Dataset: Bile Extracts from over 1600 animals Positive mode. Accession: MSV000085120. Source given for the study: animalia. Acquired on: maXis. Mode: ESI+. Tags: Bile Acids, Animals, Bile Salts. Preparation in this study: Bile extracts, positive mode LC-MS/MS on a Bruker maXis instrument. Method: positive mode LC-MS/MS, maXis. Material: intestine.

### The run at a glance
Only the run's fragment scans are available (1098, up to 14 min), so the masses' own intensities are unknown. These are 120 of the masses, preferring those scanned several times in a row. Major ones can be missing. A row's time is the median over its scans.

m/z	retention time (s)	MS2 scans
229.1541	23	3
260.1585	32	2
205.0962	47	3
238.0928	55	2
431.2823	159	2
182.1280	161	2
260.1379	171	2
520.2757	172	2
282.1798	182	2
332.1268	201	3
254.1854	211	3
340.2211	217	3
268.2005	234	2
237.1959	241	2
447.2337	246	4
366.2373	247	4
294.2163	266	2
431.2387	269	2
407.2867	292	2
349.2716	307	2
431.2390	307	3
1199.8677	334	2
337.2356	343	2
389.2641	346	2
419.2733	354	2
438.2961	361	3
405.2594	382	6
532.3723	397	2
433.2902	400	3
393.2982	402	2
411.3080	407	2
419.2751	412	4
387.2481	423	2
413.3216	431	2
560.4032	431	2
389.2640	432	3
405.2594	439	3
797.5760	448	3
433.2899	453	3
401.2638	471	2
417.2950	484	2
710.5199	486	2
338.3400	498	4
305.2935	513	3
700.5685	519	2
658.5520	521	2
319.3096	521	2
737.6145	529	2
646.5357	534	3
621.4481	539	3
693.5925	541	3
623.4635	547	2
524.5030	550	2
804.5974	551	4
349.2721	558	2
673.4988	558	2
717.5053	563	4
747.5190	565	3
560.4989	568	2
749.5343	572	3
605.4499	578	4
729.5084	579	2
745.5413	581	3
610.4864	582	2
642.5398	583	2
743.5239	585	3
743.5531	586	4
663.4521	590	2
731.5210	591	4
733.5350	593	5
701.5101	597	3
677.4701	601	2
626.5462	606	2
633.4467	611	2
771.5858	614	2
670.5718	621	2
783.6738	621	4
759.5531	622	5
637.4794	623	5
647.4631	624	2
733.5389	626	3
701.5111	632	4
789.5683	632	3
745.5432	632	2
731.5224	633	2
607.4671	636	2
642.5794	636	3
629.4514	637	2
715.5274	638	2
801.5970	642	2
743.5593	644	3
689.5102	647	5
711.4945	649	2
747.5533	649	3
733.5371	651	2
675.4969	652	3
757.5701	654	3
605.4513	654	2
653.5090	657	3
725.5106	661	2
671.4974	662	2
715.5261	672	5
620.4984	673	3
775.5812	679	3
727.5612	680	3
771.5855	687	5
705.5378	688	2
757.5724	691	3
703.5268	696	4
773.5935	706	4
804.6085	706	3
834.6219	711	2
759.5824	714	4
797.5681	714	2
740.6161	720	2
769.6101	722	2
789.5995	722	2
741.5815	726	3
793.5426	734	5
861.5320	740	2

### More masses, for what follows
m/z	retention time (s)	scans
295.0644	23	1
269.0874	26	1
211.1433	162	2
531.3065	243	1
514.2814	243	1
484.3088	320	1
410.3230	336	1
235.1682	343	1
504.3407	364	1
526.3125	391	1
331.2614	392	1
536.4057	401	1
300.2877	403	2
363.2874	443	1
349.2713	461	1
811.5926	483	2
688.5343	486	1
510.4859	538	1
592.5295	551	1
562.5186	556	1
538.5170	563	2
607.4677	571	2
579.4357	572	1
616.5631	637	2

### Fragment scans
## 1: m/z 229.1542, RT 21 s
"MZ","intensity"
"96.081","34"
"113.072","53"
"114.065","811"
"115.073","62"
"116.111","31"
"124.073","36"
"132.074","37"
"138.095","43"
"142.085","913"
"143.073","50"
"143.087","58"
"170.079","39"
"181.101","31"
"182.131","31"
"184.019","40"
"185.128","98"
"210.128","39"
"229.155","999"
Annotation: Tentatively Tmap, CC(C(=O)N1CCCC1C(=O)[O-])[N+](C)(C)C (C11H21N2O3, [M]+). This scan alone may not settle the call.
Possible structures for C11H20N2O3 [M]+ (probability): Tmap, CC(C(=O)N1CCCC1C(=O)[O-])[N+](C)(C)C 63%; not listed 37%
Fragment ions: 229.155: C11H21N2O3+ precursor; 185.128: C9H17N2O2+; 142.085: C7H12NO2+; 113.072: C5H9N2O+

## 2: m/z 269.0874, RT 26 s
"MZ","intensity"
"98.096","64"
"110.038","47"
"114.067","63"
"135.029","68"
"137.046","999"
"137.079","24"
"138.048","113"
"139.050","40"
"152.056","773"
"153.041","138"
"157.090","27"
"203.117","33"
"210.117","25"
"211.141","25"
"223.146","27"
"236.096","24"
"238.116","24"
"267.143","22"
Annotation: Likely Inosine, O=c1nc[nH]c2c1ncn2C1OC(CO)C(O)C1O (C10H12N4O5, [M+H]+). Class: Purine nucleosides.
Possible structures for C10H12N4O5 [M+H]+ (probability): Inosine, O=c1nc[nH]c2c1ncn2C1OC(CO)C(O)C1O 77%; Allopurinol riboside, OCC1OC(n2ncc3c(O)ncnc32)C(O)C1O 4%; not listed 19%
Fragment ions: 153.041: C5H5N4O2+; 152.056: C4H10NO5+; 137.046: C5H5N4O+ (piece *n1cnc2c(=O)nc[nH]c21); 114.067: C4H8N3O+

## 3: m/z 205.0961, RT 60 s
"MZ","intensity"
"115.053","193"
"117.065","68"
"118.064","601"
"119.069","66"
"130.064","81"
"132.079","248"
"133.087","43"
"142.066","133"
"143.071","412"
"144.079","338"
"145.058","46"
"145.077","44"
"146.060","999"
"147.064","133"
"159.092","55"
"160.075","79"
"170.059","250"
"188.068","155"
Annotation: Tentative: Tryptophan (C11H12N2O2, [M+H]+), NC(Cc1c[nH]c2ccccc12)C(=O)O, or a close isomer. Class: Organoheterocyclic compounds > Indoles and derivatives.
Fragment ions: 188.068: C11H10NO2+; 170.059: C11H8NO+; 160.075: C10H10NO+; 159.092: C10H11N2+; 146.060: C9H8NO+; 144.079: C10H10N+; 142.066: C10H8N+; 132.079: C9H10N+; 130.064: C9H8N+; 118.064: C8H8N+; 117.065: C4H9N2O2+; 115.053: C9H7+

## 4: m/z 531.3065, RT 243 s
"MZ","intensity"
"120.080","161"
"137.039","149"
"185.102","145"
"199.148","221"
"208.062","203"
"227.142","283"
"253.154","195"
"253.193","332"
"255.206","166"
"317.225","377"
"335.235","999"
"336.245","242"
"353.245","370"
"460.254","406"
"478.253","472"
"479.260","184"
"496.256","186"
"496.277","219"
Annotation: Tentatively CC(CCC(=O)NCCS(=O)(=O)O)C1CCC2C3C(O)CC4CC(=O)CCC4(C)C3CC(O)C12C or a related isomer (C26H43NO7S, [M+NH4]+). Class: Steroids and steroid derivatives.
Fragment ions: 479.260: C25H39N2O5S+; 460.254: C26H38NO4S+; 255.206: C14H27N2O2+; 253.193: C19H25+; 253.154: C13H21N2O3+; 227.142: C16H19O+; 208.062: C7H14NO4S+; 199.148: C15H19+; 120.080: C8H10N+

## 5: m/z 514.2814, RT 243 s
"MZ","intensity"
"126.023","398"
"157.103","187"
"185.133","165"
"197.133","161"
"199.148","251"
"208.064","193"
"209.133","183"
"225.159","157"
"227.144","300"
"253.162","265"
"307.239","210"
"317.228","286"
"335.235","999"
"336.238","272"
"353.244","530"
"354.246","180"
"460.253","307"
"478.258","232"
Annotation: Elutes with scan 4, and the two masses fit one molecule, C26H43NO7S, as [M+NH4]+ there and [M+H]+ here. Going by this scan only: Tentatively 7-oxo-taurodeoxycholate, CC(CCC(=O)NCCS(=O)(=O)O)C1CCC2C3C(=O)CC4CC(O)CCC4(C)C3CC(O)C12C (C26H43NO7S, [M+H]+). Class: Steroids and steroid derivatives.
Possible structures for C26H43NO7S [M+H]+ (probability): 7-oxo-taurodeoxycholate, CC(CCC(=O)NCCS(=O)(=O)O)C1CCC2C3C(=O)CC4CC(O)CCC4(C)C3CC(O)C12C 68%; not listed 32%
Fragment ions: 478.258: C26H40NO5S+; 460.253: C26H38NO4S+; 353.244: C24H33O2+; 335.235: C24H31O+; 307.239: C23H31+; 209.133: C16H17+; 208.064: C7H14NO4S+; 199.148: C15H19+; 197.133: C15H17+; 157.103: C9H17S+; 126.023: C2H8NO3S+

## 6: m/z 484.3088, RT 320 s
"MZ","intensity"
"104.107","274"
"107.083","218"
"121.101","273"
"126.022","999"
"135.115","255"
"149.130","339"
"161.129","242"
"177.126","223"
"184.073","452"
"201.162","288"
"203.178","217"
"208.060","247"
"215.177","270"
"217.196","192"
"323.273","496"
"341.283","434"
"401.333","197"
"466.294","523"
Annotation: C26H45NO5S, [M+H]+: Taurolithocholic acid or an isomer (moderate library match). C(C)(CCC(=O)NCCS(=O)(=O)O)C1CCC2C3CCC4CC(O)CCC4(C)C3CCC12C The spectrum does not separate it from CC(CCC(=O)NCCS(=O)(=O)O)C1CCC2C3CCC4CCCCC4(C)C3CC(O)C12C.
Fragment ions: 466.294: C26H44NO4S+; 217.196: C16H25+; 215.177: C16H23+; 208.060: C10H10NO4+; 203.178: C15H23+; 201.162: C15H21+; 177.126: C12H17O+; 135.115: C10H15+; 126.022: C2H8NO3S+; 121.101: C9H13+

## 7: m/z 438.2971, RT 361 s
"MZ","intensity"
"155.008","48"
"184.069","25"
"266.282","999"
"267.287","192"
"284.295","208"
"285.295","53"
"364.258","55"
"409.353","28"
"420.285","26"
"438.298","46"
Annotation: Tentative: LPE O-16:1 (C21H44NO6P, [M+H]+). Class: ether lysophosphatidylethanolamine.
Fragment ions: 438.298: C21H45NO6P+ precursor; 420.285: C21H43NO5P+; 364.258: C18H39NO4P+; 284.295: C18H38NO+; 266.282: C18H36N+

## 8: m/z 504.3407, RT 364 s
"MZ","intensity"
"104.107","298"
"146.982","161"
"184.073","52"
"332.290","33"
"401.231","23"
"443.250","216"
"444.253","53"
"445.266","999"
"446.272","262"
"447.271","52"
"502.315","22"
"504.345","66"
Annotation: Tentatively the lipid LPC O-16:0 (C24H52NO6P, [M+Na]+).
Fragment ions: 504.345: C24H52NNaO6P+ precursor; 445.266: C21H43NaO6P+; 146.982: C2H5NaO4P+; 104.107: C5H14NO+

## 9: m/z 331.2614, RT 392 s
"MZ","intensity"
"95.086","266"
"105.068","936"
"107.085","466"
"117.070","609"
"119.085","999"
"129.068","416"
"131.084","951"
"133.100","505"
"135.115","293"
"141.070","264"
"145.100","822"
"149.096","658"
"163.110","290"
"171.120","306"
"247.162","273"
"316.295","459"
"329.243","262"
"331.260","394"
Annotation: Tentatively the lipid FA 22:5 (C22H34O2, [M+H]+).
Fragment ions: 331.260: C22H35O2+ precursor; 163.110: C11H15O+; 149.096: C10H13O+; 145.100: C11H13+; 141.070: C11H9+; 135.115: C10H15+; 133.100: C10H13+; 131.084: C10H11+; 119.085: C9H11+; 117.070: C9H9+; 107.085: C8H11+; 95.086: C7H11+

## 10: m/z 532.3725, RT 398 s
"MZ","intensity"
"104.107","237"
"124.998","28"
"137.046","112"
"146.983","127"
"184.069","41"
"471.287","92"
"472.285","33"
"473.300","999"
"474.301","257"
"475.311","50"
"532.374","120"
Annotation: C26H56NO6P, [M+Na]+: LPC O-18:0 or an isomer (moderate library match). Branching and the place of the chain on the backbone are not determined.
Fragment ions: 532.374: C26H56NNaO6P+ precursor; 475.311: C23H49NaO6P+; 473.300: C23H47NaO6P+; 104.107: C5H14NO+

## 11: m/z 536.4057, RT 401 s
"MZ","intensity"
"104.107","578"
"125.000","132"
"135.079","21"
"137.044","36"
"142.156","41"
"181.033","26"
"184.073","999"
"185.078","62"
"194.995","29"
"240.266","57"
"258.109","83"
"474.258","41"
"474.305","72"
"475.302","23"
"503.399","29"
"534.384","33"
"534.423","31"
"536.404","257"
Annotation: Tentatively the lipid LPC O-20:1 (C28H58NO6P, [M+H]+).
Fragment ions: 536.404: C28H59NO6P+ precursor; 258.109: C8H21NO6P+; 240.266: C16H34N+; 184.073: C5H15NO4P+; 125.000: C2H6O4P+; 104.107: C5H14NO+

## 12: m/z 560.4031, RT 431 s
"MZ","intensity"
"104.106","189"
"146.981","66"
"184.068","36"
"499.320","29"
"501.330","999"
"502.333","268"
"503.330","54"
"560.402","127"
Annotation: Likely the lipid LPC O-20:0 (C28H60NO6P, [M+Na]+).
Fragment ions: 560.402: C28H60NNaO6P+ precursor; 501.330: C25H51NaO6P+; 146.981: C2H5NaO4P+; 104.106: C5H14NO+

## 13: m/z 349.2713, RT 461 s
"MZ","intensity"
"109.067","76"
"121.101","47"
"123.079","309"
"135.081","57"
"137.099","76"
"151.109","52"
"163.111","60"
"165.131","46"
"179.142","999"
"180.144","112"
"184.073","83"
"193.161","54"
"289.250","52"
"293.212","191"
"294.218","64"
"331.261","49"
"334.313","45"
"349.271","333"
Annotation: Tentatively 12,15-Epoxy-13,14-dimethyleicosa-10,12,14-trienoic acid, CCCCCc1oc(C=CCCCCCCCCC(=O)O)c(C)c1C or a related isomer (C22H36O3, [M+H]+).
Possible structures for C22H36O3 [M+H]+ (probability): 12,15-Epoxy-13,14-dimethyleicosa-10,12,14-trienoic acid, CCCCCc1oc(C=CCCCCCCCCC(=O)O)c(C)c1C 29%; 10-(4-octylfuran-3-yl)dec-8-enoic acid, CCCCCCCCc1cocc1CC=CCCCCCCC(=O)O 4%; not listed 67%
Fragment ions: 349.271: C22H37O3+ precursor; 331.261: C22H35O2+; 293.212: C18H29O3+; 289.250: C20H33O+; 179.142: C12H19O+; 163.111: C11H15O+; 135.081: C9H11O+; 123.079: C8H11O+; 121.101: C9H13+

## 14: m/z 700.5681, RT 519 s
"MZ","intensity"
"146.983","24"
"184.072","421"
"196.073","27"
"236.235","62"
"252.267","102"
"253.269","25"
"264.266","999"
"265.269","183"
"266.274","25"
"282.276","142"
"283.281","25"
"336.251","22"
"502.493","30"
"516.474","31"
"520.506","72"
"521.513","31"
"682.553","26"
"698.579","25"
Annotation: hexosylceramide; HexCer 18:1;O2/16:0; C40H77NO8; [M+H]+.
Fragment ions: 520.506: C34H66NO2+; 282.276: C18H36NO+; 264.266: C18H34N+; 252.267: C17H34N+; 236.235: C16H30N+

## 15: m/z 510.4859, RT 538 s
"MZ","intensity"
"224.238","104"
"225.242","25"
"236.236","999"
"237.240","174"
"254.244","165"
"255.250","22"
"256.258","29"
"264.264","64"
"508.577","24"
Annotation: Tentatively the lipid Cer 32:1;O2 (C32H63NO3, [M+H]+). This scan alone may not settle the call.
Fragment ions: 236.236: C16H30N+; 224.238: C15H30N+

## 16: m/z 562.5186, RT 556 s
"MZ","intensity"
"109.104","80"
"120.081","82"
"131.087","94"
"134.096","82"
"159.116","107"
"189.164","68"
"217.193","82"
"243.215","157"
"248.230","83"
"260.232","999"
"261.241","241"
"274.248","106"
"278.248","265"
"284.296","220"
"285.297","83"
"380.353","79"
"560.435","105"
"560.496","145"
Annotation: Tentatively the lipid Cer 36:3;O2 (C36H67NO3, [M+H]+).
Fragment ions: 380.353: C24H46NO2+; 284.296: C18H38NO+; 278.248: C18H32NO+; 261.241: C15H33O3+; 217.193: C16H25+; 189.164: C14H21+; 159.116: C12H15+; 134.096: C9H12N+; 120.081: C8H10N+

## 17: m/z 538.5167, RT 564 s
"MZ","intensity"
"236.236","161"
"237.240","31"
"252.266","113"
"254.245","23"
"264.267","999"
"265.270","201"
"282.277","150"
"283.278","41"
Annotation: Level 3: Cer 18:1;O2/16:0 | C34H67NO3 | [M+H]+.
Fragment ions: 282.277: C18H36NO+; 264.267: C18H34N+; 252.266: C17H34N+; 236.236: C16H30N+

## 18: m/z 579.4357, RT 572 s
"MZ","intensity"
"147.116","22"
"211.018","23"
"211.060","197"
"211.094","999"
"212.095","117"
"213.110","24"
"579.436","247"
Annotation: Tentatively CC(C)CCCC(C)C1CCC2C3CC=C4CC(OC(=O)CCCCCCCC(=O)O)CCC4(C)C3CCC12C or a related isomer (C36H60O4, [M+Na]+). Class: Steroids and steroid derivatives.
Possible structures for C36H60O4 [M+Na]+ (probability): CC(C)CCCC(C)C1CCC2C3CC=C4CC(OC(=O)CCCCCCCC(=O)O)CCC4(C)C3CCC12C 46%; COC(=O)CC(CC(C)C)C(=O)OC1CCC2(C)C(=CCC3C2CCC2(C)C(C(C)CCCC(C)C)CCC32)C1 6%; not listed 48%

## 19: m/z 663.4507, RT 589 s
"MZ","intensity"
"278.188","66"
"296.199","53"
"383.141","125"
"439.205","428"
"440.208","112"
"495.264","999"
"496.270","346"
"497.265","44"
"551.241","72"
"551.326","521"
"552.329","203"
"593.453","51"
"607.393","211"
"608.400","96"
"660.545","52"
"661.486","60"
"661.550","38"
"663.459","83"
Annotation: Level 3: C42H63O4P | [M+H]+ | Tris(2,4-di-tert-butylphenyl)phosphate or isomer | CC(C)(C)c1ccc(OP(=O)(Oc2ccc(C(C)(C)C)cc2C(C)(C)C)Oc2ccc(C(C)(C)C)cc2C(C)(C)C)c(C(C)(C)C)c1.
Fragment ions: 663.459: C42H64O4P+ precursor; 607.393: C38H56O4P+; 551.326: C34H48O4P+; 495.264: C30H40O4P+; 439.205: C26H32O4P+; 383.141: C22H24O4P+

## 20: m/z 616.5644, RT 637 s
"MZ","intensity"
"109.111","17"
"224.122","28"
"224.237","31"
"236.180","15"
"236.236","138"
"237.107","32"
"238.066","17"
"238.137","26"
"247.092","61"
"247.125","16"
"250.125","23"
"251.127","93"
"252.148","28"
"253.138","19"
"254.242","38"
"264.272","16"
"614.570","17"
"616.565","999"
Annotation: Tentatively the lipid Cer 40:4;O2 (C40H73NO3, [M+H]+).

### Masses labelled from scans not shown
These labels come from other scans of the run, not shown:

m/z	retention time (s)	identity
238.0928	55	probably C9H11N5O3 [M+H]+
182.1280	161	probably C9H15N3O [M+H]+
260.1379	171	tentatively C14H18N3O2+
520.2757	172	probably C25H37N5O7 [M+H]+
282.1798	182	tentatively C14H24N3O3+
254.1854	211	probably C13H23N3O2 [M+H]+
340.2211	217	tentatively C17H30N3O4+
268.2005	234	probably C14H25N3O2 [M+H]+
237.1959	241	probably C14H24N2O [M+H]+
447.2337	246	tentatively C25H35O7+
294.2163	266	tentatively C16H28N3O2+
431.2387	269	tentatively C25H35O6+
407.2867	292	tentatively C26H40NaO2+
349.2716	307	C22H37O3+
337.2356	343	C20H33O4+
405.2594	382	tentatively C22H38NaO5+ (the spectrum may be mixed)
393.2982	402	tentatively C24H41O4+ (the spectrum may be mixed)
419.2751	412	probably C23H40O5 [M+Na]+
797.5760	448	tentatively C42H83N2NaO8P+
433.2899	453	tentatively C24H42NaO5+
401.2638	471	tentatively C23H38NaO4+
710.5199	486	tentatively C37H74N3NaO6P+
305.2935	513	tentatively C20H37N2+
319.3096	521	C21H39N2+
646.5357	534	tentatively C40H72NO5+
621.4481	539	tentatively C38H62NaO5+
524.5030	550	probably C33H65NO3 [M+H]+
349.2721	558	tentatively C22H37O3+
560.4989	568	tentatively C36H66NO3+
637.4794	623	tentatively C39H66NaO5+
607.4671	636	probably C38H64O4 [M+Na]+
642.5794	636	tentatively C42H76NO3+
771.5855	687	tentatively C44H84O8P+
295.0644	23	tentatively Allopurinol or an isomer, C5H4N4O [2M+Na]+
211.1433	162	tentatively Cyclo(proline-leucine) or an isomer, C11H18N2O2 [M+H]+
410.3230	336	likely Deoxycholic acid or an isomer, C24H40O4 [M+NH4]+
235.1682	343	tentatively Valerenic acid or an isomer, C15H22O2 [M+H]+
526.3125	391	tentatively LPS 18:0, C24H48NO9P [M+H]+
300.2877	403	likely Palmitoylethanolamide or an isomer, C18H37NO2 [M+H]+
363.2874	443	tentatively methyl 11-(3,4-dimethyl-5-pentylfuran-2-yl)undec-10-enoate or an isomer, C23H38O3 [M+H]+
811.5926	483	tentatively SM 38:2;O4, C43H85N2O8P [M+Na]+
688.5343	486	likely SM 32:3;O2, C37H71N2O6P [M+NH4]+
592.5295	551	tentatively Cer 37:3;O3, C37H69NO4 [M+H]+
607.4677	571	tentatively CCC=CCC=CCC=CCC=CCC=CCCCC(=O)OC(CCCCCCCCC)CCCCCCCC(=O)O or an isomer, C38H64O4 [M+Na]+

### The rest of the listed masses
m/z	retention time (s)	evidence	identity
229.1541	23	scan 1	tentatively Tmap, C11H21N2O3 [M]+
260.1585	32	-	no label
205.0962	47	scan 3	tentatively Tryptophan or an isomer, C11H12N2O2 [M+H]+
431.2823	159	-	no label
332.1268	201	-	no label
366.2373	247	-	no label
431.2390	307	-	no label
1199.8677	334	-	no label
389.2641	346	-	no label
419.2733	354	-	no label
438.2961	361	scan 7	tentatively LPE O-16:1 or an isomer, C21H44NO6P [M+H]+
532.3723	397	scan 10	tentatively LPC O-18:0 or an isomer, C26H56NO6P [M+Na]+
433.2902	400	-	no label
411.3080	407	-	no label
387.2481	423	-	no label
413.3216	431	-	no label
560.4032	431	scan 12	likely LPC O-20:0, C28H60NO6P [M+Na]+
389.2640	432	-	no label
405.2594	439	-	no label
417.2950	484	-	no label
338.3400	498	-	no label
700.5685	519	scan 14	HexCer 18:1;O2/16:0, C40H77NO8 [M+H]+
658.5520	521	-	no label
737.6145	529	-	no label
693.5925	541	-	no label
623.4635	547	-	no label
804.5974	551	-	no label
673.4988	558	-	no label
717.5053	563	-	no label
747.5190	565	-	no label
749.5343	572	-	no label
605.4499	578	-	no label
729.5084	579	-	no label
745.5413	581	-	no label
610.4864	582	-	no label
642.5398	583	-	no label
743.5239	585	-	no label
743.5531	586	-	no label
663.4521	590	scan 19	tentatively Tris(2,4-di-tert-butylphenyl)phosphate or an isomer, C42H63O4P [M+H]+, usually a lab contaminant
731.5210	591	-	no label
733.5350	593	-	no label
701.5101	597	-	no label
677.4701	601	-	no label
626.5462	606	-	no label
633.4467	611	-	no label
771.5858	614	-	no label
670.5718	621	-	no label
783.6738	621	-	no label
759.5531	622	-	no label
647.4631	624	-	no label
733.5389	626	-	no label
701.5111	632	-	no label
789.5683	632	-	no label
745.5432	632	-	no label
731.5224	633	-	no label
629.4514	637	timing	probably [M+2Na-H]+ of the molecule that gives 607.4671 (C38H64O4)
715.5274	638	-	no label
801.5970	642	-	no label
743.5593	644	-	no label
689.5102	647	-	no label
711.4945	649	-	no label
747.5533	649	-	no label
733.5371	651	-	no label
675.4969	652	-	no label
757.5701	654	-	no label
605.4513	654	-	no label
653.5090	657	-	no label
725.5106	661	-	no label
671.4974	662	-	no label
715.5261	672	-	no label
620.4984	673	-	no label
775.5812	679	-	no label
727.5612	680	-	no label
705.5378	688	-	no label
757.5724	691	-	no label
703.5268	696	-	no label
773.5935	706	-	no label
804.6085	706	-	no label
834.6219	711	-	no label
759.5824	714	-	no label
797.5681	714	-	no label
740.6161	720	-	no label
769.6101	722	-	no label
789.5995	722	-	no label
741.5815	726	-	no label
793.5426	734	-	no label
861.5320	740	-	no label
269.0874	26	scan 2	likely Inosine, C10H12N4O5 [M+H]+
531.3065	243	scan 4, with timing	tentatively CC(CCC(=O)NCCS(=O)(=O)O)C1CCC2C3C(O)CC4CC(=O)CCC4(C)C3CC(O)C12C or an isomer, C26H43NO7S [M+NH4]+, though it may just be [M+NH4]+ of the molecule that gives 514.2814 (tentatively 7-oxo-taurodeoxycholate)
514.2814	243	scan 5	tentatively 7-oxo-taurodeoxycholate, C26H43NO7S [M+H]+
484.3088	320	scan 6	tentatively Taurolithocholic acid or an isomer, C26H45NO5S [M+H]+
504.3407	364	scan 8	tentatively LPC O-16:0, C24H52NO6P [M+Na]+
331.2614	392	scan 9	tentatively FA 22:5, C22H34O2 [M+H]+
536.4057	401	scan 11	tentatively LPC O-20:1, C28H58NO6P [M+H]+
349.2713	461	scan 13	tentatively 12,15-Epoxy-13,14-dimethyleicosa-10,12,14-trienoic acid or an isomer, C22H36O3 [M+H]+
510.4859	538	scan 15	tentatively Cer 32:1;O2, C32H63NO3 [M+H]+
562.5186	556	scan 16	tentatively Cer 36:3;O2, C36H67NO3 [M+H]+
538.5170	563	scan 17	Cer 18:1;O2/16:0, C34H67NO3 [M+H]+
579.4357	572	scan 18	tentatively CC(C)CCCC(C)C1CCC2C3CC=C4CC(OC(=O)CCCCCCCC(=O)O)CCC4(C)C3CCC12C or an isomer, C36H60O4 [M+Na]+
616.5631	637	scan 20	tentatively Cer 40:4;O2, C40H73NO3 [M+H]+

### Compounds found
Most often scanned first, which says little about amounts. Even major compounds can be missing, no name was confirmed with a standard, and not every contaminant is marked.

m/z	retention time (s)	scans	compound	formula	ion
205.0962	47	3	tentatively Tryptophan or an isomer	C11H12N2O2	[M+H]+
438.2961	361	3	tentatively LPE O-16:1 or an isomer	C21H44NO6P	[M+H]+
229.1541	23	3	tentatively Tmap	C11H21N2O3	[M]+
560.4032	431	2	likely LPC O-20:0	C28H60NO6P	[M+Na]+
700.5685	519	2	HexCer 18:1;O2/16:0	C40H77NO8	[M+H]+
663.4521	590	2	tentatively Tris(2,4-di-tert-butylphenyl)phosphate or an isomer, usually a lab contaminant	C42H63O4P	[M+H]+
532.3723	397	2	tentatively LPC O-18:0 or an isomer	C26H56NO6P	[M+Na]+
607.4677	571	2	tentatively CCC=CCC=CCC=CCC=CCC=CCCCC(=O)OC(CCCCCCCCC)CCCCCCCC(=O)O or an isomer	C38H64O4	[M+Na]+
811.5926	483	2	tentatively SM 38:2;O4	C43H85N2O8P	[M+Na]+
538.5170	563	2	Cer 18:1;O2/16:0	C34H67NO3	[M+H]+
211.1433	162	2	tentatively Cyclo(proline-leucine) or an isomer	C11H18N2O2	[M+H]+
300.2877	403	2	likely Palmitoylethanolamide or an isomer	C18H37NO2	[M+H]+
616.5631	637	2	tentatively Cer 40:4;O2	C40H73NO3	[M+H]+
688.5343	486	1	likely SM 32:3;O2	C37H71N2O6P	[M+NH4]+
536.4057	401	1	tentatively LPC O-20:1	C28H58NO6P	[M+H]+
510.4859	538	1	tentatively Cer 32:1;O2	C32H63NO3	[M+H]+
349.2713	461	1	tentatively 12,15-Epoxy-13,14-dimethyleicosa-10,12,14-trienoic acid or an isomer	C22H36O3	[M+H]+
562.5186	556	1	tentatively Cer 36:3;O2	C36H67NO3	[M+H]+
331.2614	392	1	tentatively FA 22:5	C22H34O2	[M+H]+
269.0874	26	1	likely Inosine	C10H12N4O5	[M+H]+
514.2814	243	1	tentatively 7-oxo-taurodeoxycholate	C26H43NO7S	[M+H]+
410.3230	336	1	likely Deoxycholic acid or an isomer	C24H40O4	[M+NH4]+
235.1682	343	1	tentatively Valerenic acid or an isomer	C15H22O2	[M+H]+
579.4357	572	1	tentatively CC(C)CCCC(C)C1CCC2C3CC=C4CC(OC(=O)CCCCCCCC(=O)O)CCC4(C)C3CCC12C or an isomer	C36H60O4	[M+Na]+
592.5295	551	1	tentatively Cer 37:3;O3	C37H69NO4	[M+H]+
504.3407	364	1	tentatively LPC O-16:0	C24H52NO6P	[M+Na]+
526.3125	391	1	tentatively LPS 18:0	C24H48NO9P	[M+H]+
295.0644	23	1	tentatively Allopurinol or an isomer	C5H4N4O	[2M+Na]+
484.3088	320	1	tentatively Taurolithocholic acid or an isomer	C26H45NO5S	[M+H]+
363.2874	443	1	tentatively methyl 11-(3,4-dimethyl-5-pentylfuran-2-yl)undec-10-enoate or an isomer	C23H38O3	[M+H]+